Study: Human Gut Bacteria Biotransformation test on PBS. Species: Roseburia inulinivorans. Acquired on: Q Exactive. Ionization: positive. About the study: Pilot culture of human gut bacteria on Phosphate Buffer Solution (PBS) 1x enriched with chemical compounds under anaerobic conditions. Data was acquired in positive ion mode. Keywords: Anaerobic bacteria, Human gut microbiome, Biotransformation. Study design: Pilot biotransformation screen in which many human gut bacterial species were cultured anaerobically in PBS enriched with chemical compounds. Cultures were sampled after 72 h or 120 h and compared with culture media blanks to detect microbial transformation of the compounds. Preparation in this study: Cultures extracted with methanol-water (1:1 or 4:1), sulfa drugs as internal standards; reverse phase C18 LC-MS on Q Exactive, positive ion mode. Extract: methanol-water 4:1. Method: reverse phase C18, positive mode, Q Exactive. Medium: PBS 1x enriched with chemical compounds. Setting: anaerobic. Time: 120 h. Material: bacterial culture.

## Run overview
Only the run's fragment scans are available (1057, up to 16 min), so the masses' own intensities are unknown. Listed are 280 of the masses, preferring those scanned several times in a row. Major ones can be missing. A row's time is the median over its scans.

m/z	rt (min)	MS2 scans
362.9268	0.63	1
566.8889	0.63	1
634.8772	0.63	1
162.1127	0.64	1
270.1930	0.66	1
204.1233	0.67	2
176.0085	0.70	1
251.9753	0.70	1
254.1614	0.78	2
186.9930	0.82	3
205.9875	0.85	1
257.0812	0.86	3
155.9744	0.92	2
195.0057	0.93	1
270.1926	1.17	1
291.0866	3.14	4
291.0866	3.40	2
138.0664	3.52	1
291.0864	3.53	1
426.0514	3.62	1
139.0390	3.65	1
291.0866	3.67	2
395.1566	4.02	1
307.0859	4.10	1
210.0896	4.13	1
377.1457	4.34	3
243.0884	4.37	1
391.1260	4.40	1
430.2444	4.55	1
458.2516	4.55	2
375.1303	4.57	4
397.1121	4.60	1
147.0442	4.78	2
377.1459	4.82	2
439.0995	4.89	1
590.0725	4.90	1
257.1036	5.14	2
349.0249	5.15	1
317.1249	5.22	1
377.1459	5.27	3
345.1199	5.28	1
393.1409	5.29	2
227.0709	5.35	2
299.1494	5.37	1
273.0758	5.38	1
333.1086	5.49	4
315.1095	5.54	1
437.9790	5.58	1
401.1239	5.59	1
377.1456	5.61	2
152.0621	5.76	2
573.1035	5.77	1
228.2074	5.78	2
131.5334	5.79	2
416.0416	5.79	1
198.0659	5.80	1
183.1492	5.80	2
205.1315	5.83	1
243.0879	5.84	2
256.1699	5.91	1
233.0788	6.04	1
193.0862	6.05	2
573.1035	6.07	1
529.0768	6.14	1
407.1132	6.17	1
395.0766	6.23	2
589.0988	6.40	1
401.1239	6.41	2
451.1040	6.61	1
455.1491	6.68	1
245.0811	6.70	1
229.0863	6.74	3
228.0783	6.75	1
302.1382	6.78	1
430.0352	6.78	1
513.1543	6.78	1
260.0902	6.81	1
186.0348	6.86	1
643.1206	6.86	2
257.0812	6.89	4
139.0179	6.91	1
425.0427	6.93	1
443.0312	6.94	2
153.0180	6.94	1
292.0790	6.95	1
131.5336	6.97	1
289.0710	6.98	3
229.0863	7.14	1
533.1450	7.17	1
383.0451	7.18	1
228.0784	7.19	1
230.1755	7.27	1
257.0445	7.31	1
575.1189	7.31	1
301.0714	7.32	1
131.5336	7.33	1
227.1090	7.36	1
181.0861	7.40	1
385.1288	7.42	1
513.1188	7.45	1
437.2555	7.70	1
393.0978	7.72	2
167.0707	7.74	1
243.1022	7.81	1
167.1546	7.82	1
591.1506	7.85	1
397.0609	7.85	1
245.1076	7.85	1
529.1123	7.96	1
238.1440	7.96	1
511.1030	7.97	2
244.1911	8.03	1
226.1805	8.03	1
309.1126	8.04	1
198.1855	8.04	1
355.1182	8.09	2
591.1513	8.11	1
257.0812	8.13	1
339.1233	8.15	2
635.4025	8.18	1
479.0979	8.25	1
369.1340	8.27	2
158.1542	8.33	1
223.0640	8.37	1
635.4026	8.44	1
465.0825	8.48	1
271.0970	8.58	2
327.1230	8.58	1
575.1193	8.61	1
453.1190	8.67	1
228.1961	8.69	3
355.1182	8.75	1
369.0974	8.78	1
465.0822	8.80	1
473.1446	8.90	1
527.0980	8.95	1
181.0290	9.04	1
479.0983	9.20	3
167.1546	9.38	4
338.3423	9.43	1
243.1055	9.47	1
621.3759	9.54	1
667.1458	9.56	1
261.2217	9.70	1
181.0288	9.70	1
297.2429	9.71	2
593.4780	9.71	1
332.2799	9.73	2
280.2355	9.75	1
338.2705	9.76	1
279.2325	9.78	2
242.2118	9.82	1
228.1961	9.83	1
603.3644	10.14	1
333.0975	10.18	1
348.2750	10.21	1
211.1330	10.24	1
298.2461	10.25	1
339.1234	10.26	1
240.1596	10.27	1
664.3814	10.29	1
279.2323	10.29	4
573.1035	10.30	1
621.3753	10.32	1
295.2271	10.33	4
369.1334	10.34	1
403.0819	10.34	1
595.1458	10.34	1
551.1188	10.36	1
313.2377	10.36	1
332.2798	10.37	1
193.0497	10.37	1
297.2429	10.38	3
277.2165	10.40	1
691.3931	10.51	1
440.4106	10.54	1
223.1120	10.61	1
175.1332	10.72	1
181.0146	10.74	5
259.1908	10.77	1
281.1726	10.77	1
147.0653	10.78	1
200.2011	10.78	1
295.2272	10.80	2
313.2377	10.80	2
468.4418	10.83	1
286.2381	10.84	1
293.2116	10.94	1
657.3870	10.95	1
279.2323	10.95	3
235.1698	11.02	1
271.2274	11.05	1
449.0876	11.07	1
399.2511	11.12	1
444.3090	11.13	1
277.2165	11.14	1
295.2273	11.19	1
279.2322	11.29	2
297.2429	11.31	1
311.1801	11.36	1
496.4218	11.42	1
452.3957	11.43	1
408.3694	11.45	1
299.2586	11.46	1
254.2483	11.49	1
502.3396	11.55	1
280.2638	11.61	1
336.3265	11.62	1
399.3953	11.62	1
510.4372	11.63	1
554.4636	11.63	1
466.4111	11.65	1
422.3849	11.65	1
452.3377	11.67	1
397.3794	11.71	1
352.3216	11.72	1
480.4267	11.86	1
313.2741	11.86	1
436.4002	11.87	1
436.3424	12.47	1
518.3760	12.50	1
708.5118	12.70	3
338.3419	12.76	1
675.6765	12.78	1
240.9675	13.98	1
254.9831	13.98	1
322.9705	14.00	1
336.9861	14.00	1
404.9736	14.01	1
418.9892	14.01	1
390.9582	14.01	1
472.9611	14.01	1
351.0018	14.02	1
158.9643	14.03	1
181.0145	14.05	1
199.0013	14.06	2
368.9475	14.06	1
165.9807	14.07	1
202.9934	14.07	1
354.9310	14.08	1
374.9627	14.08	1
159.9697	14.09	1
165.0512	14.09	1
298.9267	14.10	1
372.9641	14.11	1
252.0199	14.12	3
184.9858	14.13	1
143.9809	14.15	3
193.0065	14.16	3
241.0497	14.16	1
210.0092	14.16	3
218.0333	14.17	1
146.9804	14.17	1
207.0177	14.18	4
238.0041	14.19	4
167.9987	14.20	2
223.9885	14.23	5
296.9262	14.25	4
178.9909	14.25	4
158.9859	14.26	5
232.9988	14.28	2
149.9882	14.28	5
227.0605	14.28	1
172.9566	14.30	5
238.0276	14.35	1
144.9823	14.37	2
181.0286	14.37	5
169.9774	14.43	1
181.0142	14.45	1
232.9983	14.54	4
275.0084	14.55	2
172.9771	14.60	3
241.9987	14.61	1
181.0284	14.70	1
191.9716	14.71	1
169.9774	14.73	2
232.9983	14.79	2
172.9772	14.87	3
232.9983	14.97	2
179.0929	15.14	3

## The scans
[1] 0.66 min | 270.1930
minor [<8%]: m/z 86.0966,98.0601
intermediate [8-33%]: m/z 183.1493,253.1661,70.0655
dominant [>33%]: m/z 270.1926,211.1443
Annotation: Tentatively cyclo(L-Leu-Arg), CC(C)CC1NC(=O)C(CCCNC(=N)N)NC1=O or a related isomer (C12H23N5O2, [M+H]+).
Fragment ions:
- 70.0655 = C4H8N+
- 86.0966 = C5H12N+ (loss of C7H12N4O2)
- 98.0601 = C5H8NO+ (loss of C7H16N4O)
- 183.1493 = C10H19N2O+ (loss of C2H5N3O)
- 211.1443 = C11H19N2O2+ (loss of CH5N3)
- 253.1661 = C12H21N4O2+ (loss of NH3)
- 270.1926 = C12H24N5O2+ (precursor)
Chance of each structure for C12H23N5O2 [M+H]+:
- cyclo(L-Leu-Arg), CC(C)CC1NC(=O)C(CCCNC(=N)N)NC1=O: 25%
- CCC(C)C1NC(=O)C(CCCNC(=N)N)NC1=O (in silico): 7%
- not listed: 68%

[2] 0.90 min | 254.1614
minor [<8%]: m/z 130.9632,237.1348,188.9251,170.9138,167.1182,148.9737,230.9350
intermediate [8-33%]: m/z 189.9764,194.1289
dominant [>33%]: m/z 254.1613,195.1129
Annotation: Tentatively Verpacamide A, NC(N)=NCCCC1NC(=O)C2CCCN2C1=O or a related isomer (C11H19N5O2, [M+H]+).
Fragment ions:
- 167.1182 = C9H15N2O+ (loss of C2H5N3O)
- 194.1289 = C10H16N3O+ (loss of CH4N2O)
- 195.1129 = C10H15N2O2+ (loss of CH5N3)
- 237.1348 = C11H17N4O2+ (loss of NH3)
- 254.1613 = C11H20N5O2+ (precursor)

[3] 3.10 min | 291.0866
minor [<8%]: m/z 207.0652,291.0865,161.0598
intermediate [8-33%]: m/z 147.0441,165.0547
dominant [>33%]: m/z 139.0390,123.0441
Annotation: epicatechin, C15H14O6, [M+H]+, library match (level 2). SMILES Oc1cc(O)c2c(c1)OC(c1ccc(O)c(O)c1)C(O)C2 Alternative with the same formula: 3`,4,4`,5,7-Pentahydroxyflavan (Oc1cc(O)c2c(c1)OC(c1ccc(O)c(O)c1)CC2O).
Fragment ions:
- 123.0441 = C7H7O2+ (loss of C8H8O4)
- 139.0390 = C7H7O3+ (loss of C8H8O3)
- 147.0441 = C9H7O2+ (loss of C6H8O4)
- 161.0598 = C10H9O2+ (loss of C5H6O4)
- 165.0547 = C9H9O3+ (loss of C6H6O3)
- 207.0652 = C11H11O4+ (loss of C4H4O2)
- 291.0865 = C15H15O6+ (precursor)

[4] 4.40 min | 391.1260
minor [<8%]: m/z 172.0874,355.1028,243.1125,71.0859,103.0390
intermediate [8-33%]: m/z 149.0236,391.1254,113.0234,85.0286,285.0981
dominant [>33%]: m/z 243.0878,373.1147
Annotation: Tentatively Cc1cc2nc3c(=O)[nH]c(=O)nc-3n(CC(O)C(O)C(O)C(=O)O)c2cc1C (C17H18N4O7, [M+H]+).
Fragment ions:
- 71.0859 = C5H11+
- 85.0286 = C4H5O2+
- 103.0390 = C4H7O3+
- 113.0234 = C5H5O3+
- 149.0236 = C8H5O3+
- 172.0874 = C10H10N3+
- 243.0878 = C12H11N4O2+ (loss of C5H8O5)
- 243.1125 = C14H15N2O2+ (loss of C3H4N2O5)
- 373.1147 = C17H17N4O6+ (loss of H2O)
- 391.1254 = C17H19N4O7+ (precursor)
Chance of each structure for C17H18N4O7 [M+H]+:
- Cc1cc2nc3c(=O)[nH]c(=O)nc-3n(CC(O)C(O)C(O)C(=O)O)c2cc1C: 60%
- not listed: 40%

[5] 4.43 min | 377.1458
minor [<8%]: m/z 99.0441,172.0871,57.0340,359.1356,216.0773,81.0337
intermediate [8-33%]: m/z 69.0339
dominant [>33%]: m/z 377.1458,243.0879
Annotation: [M+H]+ of Riboflavin (C17H20N4O6); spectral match. Cc1cc2nc3c(O)nc(=O)nc-3n(CC(O)C(O)C(O)CO)c2cc1C.
Fragment ions:
- 57.0340 = C3H5O+
- 69.0339 = C4H5O+
- 81.0337 = C5H5O+
- 99.0441 = C5H7O2+
- 172.0871 = C10H10N3+
- 216.0773 = C11H10N3O2+ (loss of C6H11NO4)
- 243.0879 = C12H11N4O2+ (loss of C5H10O4)
- 359.1356 = C17H19N4O5+ (loss of H2O)
- 377.1458 = C17H21N4O6+ (precursor)

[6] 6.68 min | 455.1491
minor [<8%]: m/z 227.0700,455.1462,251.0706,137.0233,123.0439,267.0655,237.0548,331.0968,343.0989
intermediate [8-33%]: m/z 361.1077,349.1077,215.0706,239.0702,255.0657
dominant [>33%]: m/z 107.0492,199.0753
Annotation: epsilon-viniferin, C28H22O6, [M+H]+, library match (level 2). SMILES c1c(O)cc(O)cc1C1c2c(C=Cc3ccc(O)cc3)cc(O)cc2OC1c1ccc(O)cc1.
Fragment ions:
- 107.0492 = C7H7O+
- 123.0439 = C7H7O2+
- 137.0233 = C7H5O3+
- 199.0753 = C13H11O2+
- 215.0706 = C13H11O3+
- 227.0700 = C14H11O3+
- 239.0702 = C15H11O3+
- 251.0706 = C16H11O3+
- 255.0657 = C15H11O4+
- 267.0655 = C16H11O4+ (loss of C12H12O2)
- 349.1077 = C21H17O5+ (loss of C7H6O)
- 361.1077 = C22H17O5+ (loss of C6H6O)
- 455.1462 = C28H23O6+ (precursor)

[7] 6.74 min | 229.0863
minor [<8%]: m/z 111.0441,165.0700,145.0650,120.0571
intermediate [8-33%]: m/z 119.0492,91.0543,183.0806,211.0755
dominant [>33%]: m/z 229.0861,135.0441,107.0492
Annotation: [M+H]+ of C14H12O3, probably O=C1C=C(C=Cc2ccc(O)cc2)C=C(O)C1. Class: Stilbenes.
Fragment ions:
- 91.0543 = C7H7+ benzyl/tropylium
- 107.0492 = C7H7O+ (loss of C7H6O2)
- 111.0441 = C6H7O2+ (loss of C8H6O)
- 119.0492 = C8H7O+ (loss of C6H6O2)
- 135.0441 = C8H7O2+ (loss of C6H6O)
- 145.0650 = C10H9O+ (loss of C4H4O2)
- 165.0700 = C13H9+ (loss of CH2O2 + H2O)
- 183.0806 = C13H11O+ (loss of CH2O2)
- 211.0755 = C14H11O2+ (loss of H2O)
- 229.0861 = C14H13O3+ (precursor)
Chance of each structure for C14H12O3 [M+H]+:
- O=C1C=C(C=Cc2ccc(O)cc2)C=C(O)C1: 75%
- not listed: 25%

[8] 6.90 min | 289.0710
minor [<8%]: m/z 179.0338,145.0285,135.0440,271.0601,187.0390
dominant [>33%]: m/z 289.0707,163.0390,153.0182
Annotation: [M+H]+ of C15H12O6; probably Eriodictyol, O=C1CC(c2ccc(O)c(O)c2)Oc2cc(O)cc(O)c21 or a near isomer. Class: Linear 1,3-diarylpropanoids.
Fragment ions:
- 135.0440 = C8H7O2+ (loss of C7H6O4)
- 145.0285 = C9H5O2+ (loss of C6H8O4)
- 153.0182 = C7H5O4+ (loss of C8H8O2)
- 163.0390 = C9H7O3+ (loss of C6H6O3)
- 179.0338 = C9H7O4+ (loss of C6H6O2)
- 187.0390 = C11H7O3+ (loss of C4H6O3)
- 271.0601 = C15H11O5+ (loss of H2O)
- 289.0707 = C15H13O6+ (precursor)
Chance of each structure for C15H12O6 [M+H]+:
- Eriodictyol, O=C1CC(c2ccc(O)c(O)c2)Oc2cc(O)cc(O)c21: 47%
- 2',3,4,4',6'-pentahydroxychalcone, O=C(C=Cc1ccc(O)c(O)c1)c1c(O)cc(O)cc1O: 22%
- not listed: 31%

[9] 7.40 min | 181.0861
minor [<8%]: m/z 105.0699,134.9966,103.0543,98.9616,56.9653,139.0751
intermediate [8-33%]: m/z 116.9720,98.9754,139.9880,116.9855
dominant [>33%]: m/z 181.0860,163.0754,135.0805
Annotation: Tentatively 1-acetyl-2,4-dimethoxybenzene, COc1ccc(C(C)=O)c(OC)c1 (C10H12O3, [M+H]+).
Fragment ions:
- 103.0543 = C8H7+ (loss of C2H6O3)
- 105.0699 = C8H9+ (loss of C2H4O3)
- 135.0805 = C9H11O+ (loss of CH2O2)
- 139.0751 = C8H11O2+ (loss of C2H2O)
- 163.0754 = C10H11O2+ (loss of H2O)
- 181.0860 = C10H13O3+ (precursor)
Chance of each structure for C10H12O3 [M+H]+:
- 1-acetyl-2,4-dimethoxybenzene, COc1ccc(C(C)=O)c(OC)c1: 62%
- 2',6'-Dimethoxyacetophenone, COc1cccc(OC)c1C(C)=O: 9%
- COc1cc(C)c(C(C)=O)c(O)c1: 7%
- 1-(2-hydroxy-6-methoxy-4-methylphenyl)ethan-1-one, COc1cc(C)cc(O)c1C(C)=O: 3%
- not listed: 19%

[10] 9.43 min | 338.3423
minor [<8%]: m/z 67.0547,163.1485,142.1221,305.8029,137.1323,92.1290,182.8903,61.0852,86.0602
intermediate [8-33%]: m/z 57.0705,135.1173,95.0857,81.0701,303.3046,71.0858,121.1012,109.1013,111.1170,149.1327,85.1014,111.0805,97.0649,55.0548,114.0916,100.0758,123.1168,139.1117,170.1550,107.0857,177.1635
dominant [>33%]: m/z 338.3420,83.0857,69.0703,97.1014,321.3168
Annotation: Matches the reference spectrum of FA 22:1 amide: C22H43NO, ion [M+H]+.
Fragment ions:
- 55.0548 = C4H7+
- 57.0705 = C4H9+
- 67.0547 = C5H7+
- 69.0703 = C5H9+
- 71.0858 = C5H11+
- 81.0701 = C6H9+
- 83.0857 = C6H11+
- 85.1014 = C6H13+
- 86.0602 = C4H8NO+
- 95.0857 = C7H11+
- 97.0649 = C6H9O+
- 97.1014 = C7H13+
- 100.0758 = C5H10NO+
- 107.0857 = C8H11+
- 109.1013 = C8H13+
- 111.0805 = C7H11O+
- 111.1170 = C8H15+
- 114.0916 = C6H12NO+
- 121.1012 = C9H13+
- 123.1168 = C9H15+
- 135.1173 = C10H15+
- 137.1323 = C10H17+
- 139.1117 = C9H15O+ (loss of C13H29N)
- 142.1221 = C8H16NO+ (loss of C14H28)
- 149.1327 = C11H17+
- 163.1485 = C12H19+
- 170.1550 = C10H20NO+ (loss of C12H24)
- 177.1635 = C13H21+
- 303.3046 = C22H39+ (loss of H2O + NH3)
- 338.3420 = C22H44NO+ (precursor)

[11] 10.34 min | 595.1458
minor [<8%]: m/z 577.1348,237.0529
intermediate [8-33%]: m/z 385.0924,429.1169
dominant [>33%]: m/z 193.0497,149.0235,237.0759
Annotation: Tentatively O=C(O)c1ccc(C(=O)OCCOC(=O)c2ccc(C(=O)OCCOC(=O)c3ccc(C(=O)OCCO)cc3)cc2)cc1 (C30H26O13, [M+H]+).
Fragment ions:
- 149.0235 = C8H5O3+
- 193.0497 = C10H9O4+
- 237.0759 = C12H13O5+
- 385.0924 = C20H17O8+
- 577.1348 = C30H25O12+ (loss of H2O)
Chance of each structure for C30H26O13 [M+H]+:
- O=C(O)c1ccc(C(=O)OCCOC(=O)c2ccc(C(=O)OCCOC(=O)c3ccc(C(=O)OCCO)cc3)cc2)cc1: 58%
- not listed: 42%

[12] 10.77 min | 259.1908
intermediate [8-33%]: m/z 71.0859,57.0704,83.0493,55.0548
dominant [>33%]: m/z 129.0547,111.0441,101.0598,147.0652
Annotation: [M+H]+ of C14H26O4; probably Mono(2-ethylhexyl) adipate, CCCCC(CC)COC(=O)CCCCC(=O)O or a near isomer. Class: Fatty Acyls.
Fragment ions:
- 55.0548 = C4H7+
- 57.0704 = C4H9+
- 71.0859 = C5H11+ (loss of C9H16O4)
- 83.0493 = C5H7O+ (loss of C9H20O3)
- 101.0598 = C5H9O2+ (loss of C9H18O2)
- 111.0441 = C6H7O2+
- 129.0547 = C6H9O3+ (loss of C8H18O)
- 147.0652 = C6H11O4+ (loss of C8H16)
Chance of each structure for C14H26O4 [M+H]+:
- Mono(2-ethylhexyl) adipate, CCCCC(CC)COC(=O)CCCCC(=O)O: 40%
- Diisobutyl adipate, CC(C)COC(=O)CCCCC(=O)OCC(C)C: 4%
- not listed: 56%

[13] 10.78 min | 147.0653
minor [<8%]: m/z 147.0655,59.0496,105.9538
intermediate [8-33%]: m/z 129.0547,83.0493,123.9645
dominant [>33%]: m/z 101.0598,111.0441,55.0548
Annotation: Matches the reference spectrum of adipic acid. Formula C6H10O4, ion [M+H]+, structure O=C(O)CCCCC(=O)O.
Fragment ions:
- 55.0548 = C4H7+ (loss of C2H4O4)
- 59.0496 = C3H7O+ (loss of C3H4O3)
- 83.0493 = C5H7O+ (loss of CH2O2 + H2O)
- 101.0598 = C5H9O2+ (loss of CH2O2)
- 111.0441 = C6H7O2+ (loss of 2 H2O)
- 129.0547 = C6H9O3+ (loss of H2O)
- 147.0655 = C6H11O4+ (precursor)

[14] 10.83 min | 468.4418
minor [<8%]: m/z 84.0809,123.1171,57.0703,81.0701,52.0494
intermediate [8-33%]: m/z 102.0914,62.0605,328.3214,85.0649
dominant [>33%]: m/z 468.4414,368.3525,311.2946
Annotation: [M+H]+ of C29H57NO3; probably CCCCCCCCCCCCCCCCCC(=O)OCCN1C(C)(C)CC(O)CC1(C)C or a near isomer. Class: Fatty Acyls.
Fragment ions:
- 57.0703 = C4H9+
- 62.0605 = C2H8NO+
- 81.0701 = C6H9+
- 84.0809 = C5H10N+
- 85.0649 = C5H9O+
- 102.0914 = C5H12NO+
- 123.1171 = C9H15+
- 311.2946 = C20H39O2+ (loss of C9H19NO)
- 328.3214 = C20H42NO2+ (loss of C9H16O)
- 368.3525 = C23H46NO2+ (loss of C6H12O)
- 468.4414 = C29H58NO3+ (precursor)

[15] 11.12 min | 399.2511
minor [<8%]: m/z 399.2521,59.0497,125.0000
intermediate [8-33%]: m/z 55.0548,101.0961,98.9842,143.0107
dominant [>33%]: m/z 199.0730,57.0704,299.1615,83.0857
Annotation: Tri(butoxyethyl)phosphate, CCCCOCCOP(=O)(OCCOCCCC)OCCOCCCC; C18H39O7P, [M+H]+. No standard was run.
Fragment ions:
- 55.0548 = C4H7+
- 57.0704 = C4H9+
- 59.0497 = C3H7O+
- 83.0857 = C6H11+
- 98.9842 = H4O4P+
- 101.0961 = C6H13O+
- 125.0000 = C2H6O4P+
- 143.0107 = C2H8O5P+
- 199.0730 = C6H16O5P+
- 299.1615 = C12H28O6P+ (loss of C6H12O)
- 399.2521 = C18H40O7P+ (precursor)
Chance of each structure for C18H39O7P [M+H]+:
- Tri(butoxyethyl)phosphate, CCCCOCCOP(=O)(OCCOCCCC)OCCOCCCC: 97%
- not listed: 3%

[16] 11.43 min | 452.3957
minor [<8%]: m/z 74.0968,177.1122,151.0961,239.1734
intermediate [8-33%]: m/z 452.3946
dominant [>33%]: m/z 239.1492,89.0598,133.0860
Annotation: [M+NH4]+ of C24H50O6; probably CCCCCCCCCCCCCCOCCOCCOCCOCCOCCO or a near isomer.
Fragment ions:
- 151.0961 = C6H15O4+
- 239.1492 = C10H23O6+
- 452.3946 = C24H54NO6+ (precursor)

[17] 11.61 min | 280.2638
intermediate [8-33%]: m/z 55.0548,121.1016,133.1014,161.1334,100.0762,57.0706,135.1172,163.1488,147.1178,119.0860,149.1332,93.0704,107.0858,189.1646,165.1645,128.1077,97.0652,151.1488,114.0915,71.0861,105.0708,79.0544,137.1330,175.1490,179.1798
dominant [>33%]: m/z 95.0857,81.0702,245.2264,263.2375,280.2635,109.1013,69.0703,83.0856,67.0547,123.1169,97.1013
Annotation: A weak lead: FA 18:2 amide, C18H33NO, [M+H]+.
Fragment ions:
- 55.0548 = C4H7+
- 57.0706 = C4H9+
- 67.0547 = C5H7+
- 69.0703 = C5H9+
- 71.0861 = C5H11+
- 79.0544 = C6H7+
- 81.0702 = C6H9+ (loss of C12H25NO)
- 83.0856 = C6H11+ (loss of C12H23NO)
- 93.0704 = C7H9+ (loss of C11H25NO)
- 95.0857 = C7H11+ (loss of C11H23NO)
- 97.0652 = C6H9O+ (loss of C12H25N)
- 97.1013 = C7H13+ (loss of C11H21NO)
- 100.0762 = C5H10NO+ (loss of C13H24)
- 105.0708 = C8H9+
- 107.0858 = C8H11+ (loss of C10H23NO)
- 109.1013 = C8H13+ (loss of C10H21NO)
- 114.0915 = C6H12NO+ (loss of C12H22)
- 119.0860 = C9H11+
- 121.1016 = C9H13+ (loss of C9H21NO)
- 123.1169 = C9H15+ (loss of C9H19NO)
- 128.1077 = C7H14NO+ (loss of C11H20)
- 133.1014 = C10H13+
- 135.1172 = C10H15+ (loss of C8H19NO)
- 137.1330 = C10H17+ (loss of C8H17NO)
- 147.1178 = C11H15+
- 149.1332 = C11H17+ (loss of C7H17NO)
- 151.1488 = C11H19+ (loss of C7H15NO)
- 163.1488 = C12H19+ (loss of C6H15NO)
- 165.1645 = C12H21+ (loss of C6H13NO)
- 179.1798 = C13H23+ (loss of C5H11NO)
- 245.2264 = C18H29+ (loss of H2O + NH3)
- 263.2375 = C18H31O+ (loss of NH3)
- 280.2635 = C18H34NO+ (precursor)

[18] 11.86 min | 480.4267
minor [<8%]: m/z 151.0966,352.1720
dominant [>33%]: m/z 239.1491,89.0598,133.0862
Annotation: Tentatively 2-[2-[2-[2-(2-hexadecoxyethoxy)ethoxy]ethoxy]ethoxy]ethanol, CCCCCCCCCCCCCCCCOCCOCCOCCOCCOCCO or a related isomer (C26H54O6, [M+NH4]+).
Fragment ions:
- 151.0966 = C6H15O4+
- 239.1491 = C10H23O6+

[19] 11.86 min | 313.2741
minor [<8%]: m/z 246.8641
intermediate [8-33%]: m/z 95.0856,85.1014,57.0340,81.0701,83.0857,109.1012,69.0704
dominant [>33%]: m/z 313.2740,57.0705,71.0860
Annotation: Probably MG 16:0, C19H38O4, as [M+H-H2O]+.
Fragment ions:
- 57.0340 = C3H5O+
- 57.0705 = C4H9+
- 69.0704 = C5H9+
- 71.0860 = C5H11+
- 81.0701 = C6H9+
- 83.0857 = C6H11+
- 85.1014 = C6H13+
- 95.0856 = C7H11+
- 109.1012 = C8H13+
- 313.2740 = C19H37O3+ (precursor)

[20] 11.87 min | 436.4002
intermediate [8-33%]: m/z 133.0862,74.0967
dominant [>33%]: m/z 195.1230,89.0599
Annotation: Tentatively 2-[2-[2-(2-hexadecoxyethoxy)ethoxy]ethoxy]ethanol, CCCCCCCCCCCCCCCCOCCOCCOCCOCCO or a related isomer (C24H50O5, [M+NH4]+). Class: Organooxygen compounds.
Fragment ions:
- 195.1230 = C8H19O5+

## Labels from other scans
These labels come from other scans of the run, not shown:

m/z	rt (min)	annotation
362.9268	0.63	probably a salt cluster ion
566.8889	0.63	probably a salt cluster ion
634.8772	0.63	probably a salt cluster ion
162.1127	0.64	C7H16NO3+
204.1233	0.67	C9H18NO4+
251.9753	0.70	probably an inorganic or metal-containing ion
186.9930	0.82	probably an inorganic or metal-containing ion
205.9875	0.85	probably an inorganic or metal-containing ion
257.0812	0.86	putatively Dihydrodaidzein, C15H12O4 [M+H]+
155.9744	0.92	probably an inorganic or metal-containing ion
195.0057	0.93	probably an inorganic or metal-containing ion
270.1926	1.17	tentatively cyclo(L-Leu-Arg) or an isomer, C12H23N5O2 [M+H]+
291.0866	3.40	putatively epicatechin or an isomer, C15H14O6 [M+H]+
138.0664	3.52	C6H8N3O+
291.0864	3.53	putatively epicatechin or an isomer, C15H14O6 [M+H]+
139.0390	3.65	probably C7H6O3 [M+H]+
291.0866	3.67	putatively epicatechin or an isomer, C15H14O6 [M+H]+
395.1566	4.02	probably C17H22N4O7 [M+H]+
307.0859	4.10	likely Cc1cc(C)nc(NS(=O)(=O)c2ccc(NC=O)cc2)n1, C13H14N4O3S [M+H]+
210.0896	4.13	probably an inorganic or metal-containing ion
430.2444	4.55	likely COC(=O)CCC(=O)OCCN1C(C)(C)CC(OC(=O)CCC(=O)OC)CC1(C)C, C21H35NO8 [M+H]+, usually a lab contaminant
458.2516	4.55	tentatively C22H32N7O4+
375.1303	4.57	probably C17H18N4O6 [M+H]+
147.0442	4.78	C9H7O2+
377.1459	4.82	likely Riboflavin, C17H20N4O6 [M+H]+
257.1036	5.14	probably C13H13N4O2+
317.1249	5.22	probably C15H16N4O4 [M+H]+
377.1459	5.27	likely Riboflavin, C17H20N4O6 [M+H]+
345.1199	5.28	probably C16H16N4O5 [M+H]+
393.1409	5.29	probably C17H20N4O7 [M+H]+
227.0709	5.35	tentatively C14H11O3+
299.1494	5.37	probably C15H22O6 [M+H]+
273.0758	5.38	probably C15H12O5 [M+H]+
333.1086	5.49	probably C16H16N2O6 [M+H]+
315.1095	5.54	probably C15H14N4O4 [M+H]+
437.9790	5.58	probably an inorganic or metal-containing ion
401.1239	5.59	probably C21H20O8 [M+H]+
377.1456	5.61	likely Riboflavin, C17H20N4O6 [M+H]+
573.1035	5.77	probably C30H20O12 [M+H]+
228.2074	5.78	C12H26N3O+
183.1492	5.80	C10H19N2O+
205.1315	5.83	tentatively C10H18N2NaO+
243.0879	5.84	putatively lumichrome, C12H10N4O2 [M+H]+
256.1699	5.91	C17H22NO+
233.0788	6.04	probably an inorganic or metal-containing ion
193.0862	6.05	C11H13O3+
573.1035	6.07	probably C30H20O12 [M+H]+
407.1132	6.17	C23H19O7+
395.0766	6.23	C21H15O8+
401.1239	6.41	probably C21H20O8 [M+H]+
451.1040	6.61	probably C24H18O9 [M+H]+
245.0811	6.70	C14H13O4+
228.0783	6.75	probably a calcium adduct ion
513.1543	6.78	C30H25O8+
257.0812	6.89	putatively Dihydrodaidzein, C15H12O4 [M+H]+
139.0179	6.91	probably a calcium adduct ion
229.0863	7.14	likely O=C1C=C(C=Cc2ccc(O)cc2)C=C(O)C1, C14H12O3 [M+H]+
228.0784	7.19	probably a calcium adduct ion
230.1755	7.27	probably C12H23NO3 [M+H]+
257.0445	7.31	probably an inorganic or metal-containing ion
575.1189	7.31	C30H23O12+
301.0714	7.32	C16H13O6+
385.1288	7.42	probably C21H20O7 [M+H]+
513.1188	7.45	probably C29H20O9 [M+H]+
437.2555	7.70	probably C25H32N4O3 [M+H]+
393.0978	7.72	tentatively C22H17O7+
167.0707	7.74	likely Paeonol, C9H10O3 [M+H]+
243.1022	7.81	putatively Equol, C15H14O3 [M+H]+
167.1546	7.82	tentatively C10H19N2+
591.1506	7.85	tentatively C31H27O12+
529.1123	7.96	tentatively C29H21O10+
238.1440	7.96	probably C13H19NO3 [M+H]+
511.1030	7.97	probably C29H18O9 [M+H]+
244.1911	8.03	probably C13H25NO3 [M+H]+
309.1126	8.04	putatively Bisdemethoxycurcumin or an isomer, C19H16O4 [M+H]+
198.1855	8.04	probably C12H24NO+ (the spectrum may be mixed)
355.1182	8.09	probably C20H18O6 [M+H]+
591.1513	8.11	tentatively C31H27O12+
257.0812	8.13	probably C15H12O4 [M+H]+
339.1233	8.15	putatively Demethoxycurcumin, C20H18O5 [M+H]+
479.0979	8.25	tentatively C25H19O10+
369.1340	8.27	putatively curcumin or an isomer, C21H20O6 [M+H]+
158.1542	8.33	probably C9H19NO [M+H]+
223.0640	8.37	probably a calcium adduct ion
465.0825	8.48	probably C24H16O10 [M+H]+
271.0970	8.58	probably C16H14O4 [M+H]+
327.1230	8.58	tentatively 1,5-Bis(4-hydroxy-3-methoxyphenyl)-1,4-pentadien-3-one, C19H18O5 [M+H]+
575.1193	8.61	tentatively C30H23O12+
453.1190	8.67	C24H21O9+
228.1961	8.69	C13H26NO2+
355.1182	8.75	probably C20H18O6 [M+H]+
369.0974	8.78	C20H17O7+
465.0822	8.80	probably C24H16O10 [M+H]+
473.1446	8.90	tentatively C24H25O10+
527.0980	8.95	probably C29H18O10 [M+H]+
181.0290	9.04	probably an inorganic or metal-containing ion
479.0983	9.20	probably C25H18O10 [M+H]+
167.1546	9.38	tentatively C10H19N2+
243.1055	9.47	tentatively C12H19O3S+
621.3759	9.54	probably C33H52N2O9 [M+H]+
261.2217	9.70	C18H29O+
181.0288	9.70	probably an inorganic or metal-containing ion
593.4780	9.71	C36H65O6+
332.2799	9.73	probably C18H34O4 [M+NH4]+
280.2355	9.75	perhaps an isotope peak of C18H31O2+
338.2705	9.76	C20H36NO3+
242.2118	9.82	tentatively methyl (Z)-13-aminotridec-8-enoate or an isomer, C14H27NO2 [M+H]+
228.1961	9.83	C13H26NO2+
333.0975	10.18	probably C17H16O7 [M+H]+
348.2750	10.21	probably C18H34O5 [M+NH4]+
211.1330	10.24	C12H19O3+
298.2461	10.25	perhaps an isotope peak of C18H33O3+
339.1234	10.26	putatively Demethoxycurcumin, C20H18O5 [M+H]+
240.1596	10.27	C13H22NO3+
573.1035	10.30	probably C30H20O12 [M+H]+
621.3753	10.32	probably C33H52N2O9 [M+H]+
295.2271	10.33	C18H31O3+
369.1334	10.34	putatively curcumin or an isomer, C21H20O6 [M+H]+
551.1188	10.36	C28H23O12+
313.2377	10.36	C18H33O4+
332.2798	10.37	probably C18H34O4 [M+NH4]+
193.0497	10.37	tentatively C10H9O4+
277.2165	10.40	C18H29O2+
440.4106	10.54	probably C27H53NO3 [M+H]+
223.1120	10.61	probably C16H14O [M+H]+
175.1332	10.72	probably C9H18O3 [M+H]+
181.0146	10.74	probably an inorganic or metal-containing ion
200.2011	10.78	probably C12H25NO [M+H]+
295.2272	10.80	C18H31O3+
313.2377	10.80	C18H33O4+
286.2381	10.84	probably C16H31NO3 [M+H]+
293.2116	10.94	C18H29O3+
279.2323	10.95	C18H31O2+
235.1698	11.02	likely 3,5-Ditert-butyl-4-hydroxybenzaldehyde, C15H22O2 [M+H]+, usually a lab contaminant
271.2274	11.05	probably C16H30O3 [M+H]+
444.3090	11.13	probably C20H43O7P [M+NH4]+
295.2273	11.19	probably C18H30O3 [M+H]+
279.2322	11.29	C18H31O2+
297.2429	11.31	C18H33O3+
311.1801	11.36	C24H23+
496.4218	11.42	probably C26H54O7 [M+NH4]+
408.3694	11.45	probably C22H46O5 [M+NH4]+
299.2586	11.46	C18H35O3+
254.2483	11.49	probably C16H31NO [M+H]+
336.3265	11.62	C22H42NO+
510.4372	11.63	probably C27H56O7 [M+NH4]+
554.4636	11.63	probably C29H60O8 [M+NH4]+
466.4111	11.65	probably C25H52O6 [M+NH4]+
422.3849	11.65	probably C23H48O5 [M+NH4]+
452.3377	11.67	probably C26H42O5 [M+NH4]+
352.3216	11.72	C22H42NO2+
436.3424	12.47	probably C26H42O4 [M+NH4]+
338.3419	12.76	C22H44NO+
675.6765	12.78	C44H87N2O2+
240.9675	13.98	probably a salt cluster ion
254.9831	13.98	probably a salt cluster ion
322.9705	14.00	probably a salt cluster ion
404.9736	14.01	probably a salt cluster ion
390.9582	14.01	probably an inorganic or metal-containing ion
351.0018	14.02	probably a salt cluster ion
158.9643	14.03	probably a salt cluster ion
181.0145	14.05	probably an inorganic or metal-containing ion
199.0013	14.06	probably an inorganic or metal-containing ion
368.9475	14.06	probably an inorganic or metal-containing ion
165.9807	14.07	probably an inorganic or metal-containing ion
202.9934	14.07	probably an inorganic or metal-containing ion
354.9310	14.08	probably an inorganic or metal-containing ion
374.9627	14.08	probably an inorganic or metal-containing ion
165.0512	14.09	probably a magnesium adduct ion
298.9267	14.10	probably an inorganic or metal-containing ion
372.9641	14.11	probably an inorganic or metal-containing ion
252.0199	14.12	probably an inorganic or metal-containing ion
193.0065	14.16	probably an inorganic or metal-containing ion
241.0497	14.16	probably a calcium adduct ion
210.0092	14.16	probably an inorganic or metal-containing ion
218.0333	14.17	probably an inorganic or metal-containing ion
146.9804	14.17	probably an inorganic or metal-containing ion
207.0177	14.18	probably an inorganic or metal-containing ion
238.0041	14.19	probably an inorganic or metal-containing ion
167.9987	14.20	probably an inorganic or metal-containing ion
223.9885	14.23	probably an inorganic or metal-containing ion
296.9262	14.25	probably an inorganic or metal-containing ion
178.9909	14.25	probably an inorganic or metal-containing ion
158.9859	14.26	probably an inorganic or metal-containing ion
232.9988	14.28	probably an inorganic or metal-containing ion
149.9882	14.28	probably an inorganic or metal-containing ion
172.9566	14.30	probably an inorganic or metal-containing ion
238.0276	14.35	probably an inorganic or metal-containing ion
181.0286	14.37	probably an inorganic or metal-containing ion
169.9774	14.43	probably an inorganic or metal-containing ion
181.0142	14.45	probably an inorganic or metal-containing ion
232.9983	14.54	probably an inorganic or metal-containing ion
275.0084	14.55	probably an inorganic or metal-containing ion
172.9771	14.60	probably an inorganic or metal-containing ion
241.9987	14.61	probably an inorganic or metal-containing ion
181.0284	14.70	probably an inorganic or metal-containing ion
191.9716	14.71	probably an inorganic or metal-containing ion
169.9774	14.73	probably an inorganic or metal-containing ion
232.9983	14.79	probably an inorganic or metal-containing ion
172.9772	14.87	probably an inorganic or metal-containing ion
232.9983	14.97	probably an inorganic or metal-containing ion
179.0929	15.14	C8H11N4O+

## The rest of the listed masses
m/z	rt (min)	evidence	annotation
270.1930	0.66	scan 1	tentatively cyclo(L-Leu-Arg) or an isomer, C12H23N5O2 [M+H]+
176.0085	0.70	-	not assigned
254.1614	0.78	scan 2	tentatively Verpacamide A or an isomer, C11H19N5O2 [M+H]+
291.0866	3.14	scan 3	putatively epicatechin or an isomer, C15H14O6 [M+H]+
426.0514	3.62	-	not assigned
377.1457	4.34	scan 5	putatively Riboflavin, C17H20N4O6 [M+H]+
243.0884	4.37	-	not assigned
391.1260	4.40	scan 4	tentatively Cc1cc2nc3c(=O)[nH]c(=O)nc-3n(CC(O)C(O)C(O)C(=O)O)c2cc1C, C17H18N4O7 [M+H]+
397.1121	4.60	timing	probably [M+Na]+ of the molecule that gives 375.1303 (C17H18N4O6)
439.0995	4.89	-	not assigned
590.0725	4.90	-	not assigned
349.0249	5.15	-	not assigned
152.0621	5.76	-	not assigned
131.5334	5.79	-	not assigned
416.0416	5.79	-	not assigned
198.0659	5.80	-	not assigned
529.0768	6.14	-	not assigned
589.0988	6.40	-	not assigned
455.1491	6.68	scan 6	putatively epsilon-viniferin, C28H22O6 [M+H]+
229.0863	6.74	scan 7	likely O=C1C=C(C=Cc2ccc(O)cc2)C=C(O)C1, C14H12O3 [M+H]+
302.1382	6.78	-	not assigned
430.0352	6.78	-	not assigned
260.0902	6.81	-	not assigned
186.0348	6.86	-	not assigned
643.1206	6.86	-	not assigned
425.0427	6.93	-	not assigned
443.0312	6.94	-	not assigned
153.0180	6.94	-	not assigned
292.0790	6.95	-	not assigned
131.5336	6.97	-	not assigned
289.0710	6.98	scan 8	likely Eriodictyol or an isomer, C15H12O6 [M+H]+
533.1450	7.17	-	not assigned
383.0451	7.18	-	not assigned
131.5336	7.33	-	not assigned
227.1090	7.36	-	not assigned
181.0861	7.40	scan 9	tentatively 1-acetyl-2,4-dimethoxybenzene, C10H12O3 [M+H]+
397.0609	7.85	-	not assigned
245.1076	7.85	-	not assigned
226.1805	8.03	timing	probably [M+H-H2O]+ of the molecule that gives 244.1911 (C13H25NO3)
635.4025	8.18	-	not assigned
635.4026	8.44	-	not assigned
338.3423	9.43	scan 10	putatively FA 22:1 amide, C22H43NO [M+H]+, usually a lab contaminant
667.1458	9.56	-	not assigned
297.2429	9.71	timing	probably [M+H-H2O]+ of the molecule that gives 332.2799 (C18H34O4)
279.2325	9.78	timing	probably [M+H-2H2O]+ of the molecule that gives 332.2799 (C18H34O4)
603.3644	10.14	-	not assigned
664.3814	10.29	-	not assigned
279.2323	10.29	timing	probably [M+H-2H2O]+ of the molecule that gives 332.2798 (C18H34O4)
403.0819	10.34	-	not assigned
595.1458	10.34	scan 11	tentatively O=C(O)c1ccc(C(=O)OCCOC(=O)c2ccc(C(=O)OCCOC(=O)c3ccc(C(=O)OCCO)cc3)cc2)cc1, C30H26O13 [M+H]+, usually a lab contaminant
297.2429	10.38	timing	probably [M+H-H2O]+ of the molecule that gives 332.2798 (C18H34O4)
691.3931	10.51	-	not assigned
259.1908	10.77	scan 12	likely Mono(2-ethylhexyl) adipate or an isomer, C14H26O4 [M+H]+, usually a lab contaminant
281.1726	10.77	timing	probably [M+Na]+ of the molecule that gives 259.1908 (likely Mono(2-ethylhexyl) adipate or an isomer), usually a lab contaminant
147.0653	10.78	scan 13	putatively adipic acid, C6H10O4 [M+H]+
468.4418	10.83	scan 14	likely CCCCCCCCCCCCCCCCCC(=O)OCCN1C(C)(C)CC(O)CC1(C)C or an isomer, C29H57NO3 [M+H]+, usually a lab contaminant
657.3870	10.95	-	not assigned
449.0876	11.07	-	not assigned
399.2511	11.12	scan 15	Tri(butoxyethyl)phosphate, C18H39O7P [M+H]+, usually a lab contaminant
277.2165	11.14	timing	probably [M+H-H2O]+ of the molecule that gives 295.2273 (C18H30O3)
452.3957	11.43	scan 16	likely CCCCCCCCCCCCCCOCCOCCOCCOCCOCCO or an isomer, C24H50O6 [M+NH4]+, usually a lab contaminant
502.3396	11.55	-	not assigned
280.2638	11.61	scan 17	tentatively FA 18:2 amide, C18H33NO [M+H]+
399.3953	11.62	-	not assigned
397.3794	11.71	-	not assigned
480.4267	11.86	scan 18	tentatively 2-[2-[2-[2-(2-hexadecoxyethoxy)ethoxy]ethoxy]ethoxy]ethanol or an isomer, C26H54O6 [M+NH4]+, usually a lab contaminant
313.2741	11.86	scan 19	likely MG 16:0, C19H38O4 [M+H-H2O]+
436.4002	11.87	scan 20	tentatively 2-[2-[2-(2-hexadecoxyethoxy)ethoxy]ethoxy]ethanol or an isomer, C24H50O5 [M+NH4]+, usually a lab contaminant
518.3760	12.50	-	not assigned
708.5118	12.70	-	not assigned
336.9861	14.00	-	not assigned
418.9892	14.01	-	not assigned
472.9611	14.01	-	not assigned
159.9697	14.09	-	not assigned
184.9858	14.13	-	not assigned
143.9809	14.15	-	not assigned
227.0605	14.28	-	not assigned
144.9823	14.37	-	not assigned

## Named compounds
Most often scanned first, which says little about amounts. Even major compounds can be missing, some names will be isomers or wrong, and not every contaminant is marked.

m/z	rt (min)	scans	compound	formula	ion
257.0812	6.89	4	putatively Dihydrodaidzein	C15H12O4	[M+H]+
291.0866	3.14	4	putatively epicatechin or an isomer	C15H14O6	[M+H]+
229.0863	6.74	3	likely O=C1C=C(C=Cc2ccc(O)cc2)C=C(O)C1	C14H12O3	[M+H]+
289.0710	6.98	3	likely Eriodictyol or an isomer	C15H12O6	[M+H]+
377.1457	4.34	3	putatively Riboflavin	C17H20N4O6	[M+H]+
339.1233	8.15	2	putatively Demethoxycurcumin	C20H18O5	[M+H]+
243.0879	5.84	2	putatively lumichrome	C12H10N4O2	[M+H]+
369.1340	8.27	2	putatively curcumin or an isomer	C21H20O6	[M+H]+
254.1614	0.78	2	tentatively Verpacamide A or an isomer	C11H19N5O2	[M+H]+
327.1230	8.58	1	tentatively 1,5-Bis(4-hydroxy-3-methoxyphenyl)-1,4-pentadien-3-one	C19H18O5	[M+H]+
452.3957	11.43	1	likely CCCCCCCCCCCCCCOCCOCCOCCOCCOCCO or an isomer, usually a lab contaminant	C24H50O6	[M+NH4]+
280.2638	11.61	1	tentatively FA 18:2 amide	C18H33NO	[M+H]+
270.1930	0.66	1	tentatively cyclo(L-Leu-Arg) or an isomer	C12H23N5O2	[M+H]+
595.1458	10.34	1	tentatively O=C(O)c1ccc(C(=O)OCCOC(=O)c2ccc(C(=O)OCCOC(=O)c3ccc(C(=O)OCCO)cc3)cc2)cc1, usually a lab contaminant	C30H26O13	[M+H]+
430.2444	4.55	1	likely COC(=O)CCC(=O)OCCN1C(C)(C)CC(OC(=O)CCC(=O)OC)CC1(C)C, usually a lab contaminant	C21H35NO8	[M+H]+
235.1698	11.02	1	likely 3,5-Ditert-butyl-4-hydroxybenzaldehyde, usually a lab contaminant	C15H22O2	[M+H]+
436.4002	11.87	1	tentatively 2-[2-[2-(2-hexadecoxyethoxy)ethoxy]ethoxy]ethanol or an isomer, usually a lab contaminant	C24H50O5	[M+NH4]+
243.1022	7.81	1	putatively Equol	C15H14O3	[M+H]+
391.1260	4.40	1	tentatively Cc1cc2nc3c(=O)[nH]c(=O)nc-3n(CC(O)C(O)C(O)C(=O)O)c2cc1C	C17H18N4O7	[M+H]+
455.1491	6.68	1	putatively epsilon-viniferin	C28H22O6	[M+H]+
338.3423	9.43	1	putatively FA 22:1 amide, usually a lab contaminant	C22H43NO	[M+H]+
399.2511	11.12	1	Tri(butoxyethyl)phosphate, usually a lab contaminant	C18H39O7P	[M+H]+
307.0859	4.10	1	likely Cc1cc(C)nc(NS(=O)(=O)c2ccc(NC=O)cc2)n1	C13H14N4O3S	[M+H]+
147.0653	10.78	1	putatively adipic acid	C6H10O4	[M+H]+
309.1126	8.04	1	putatively Bisdemethoxycurcumin or an isomer	C19H16O4	[M+H]+
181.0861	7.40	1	tentatively 1-acetyl-2,4-dimethoxybenzene	C10H12O3	[M+H]+
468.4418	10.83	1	likely CCCCCCCCCCCCCCCCCC(=O)OCCN1C(C)(C)CC(O)CC1(C)C or an isomer, usually a lab contaminant	C29H57NO3	[M+H]+
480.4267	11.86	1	tentatively 2-[2-[2-[2-(2-hexadecoxyethoxy)ethoxy]ethoxy]ethoxy]ethanol or an isomer, usually a lab contaminant	C26H54O6	[M+NH4]+
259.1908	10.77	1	likely Mono(2-ethylhexyl) adipate or an isomer, usually a lab contaminant	C14H26O4	[M+H]+
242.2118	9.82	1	tentatively methyl (Z)-13-aminotridec-8-enoate or an isomer	C14H27NO2	[M+H]+
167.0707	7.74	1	likely Paeonol	C9H10O3	[M+H]+
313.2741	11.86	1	likely MG 16:0	C19H38O4	[M+H-H2O]+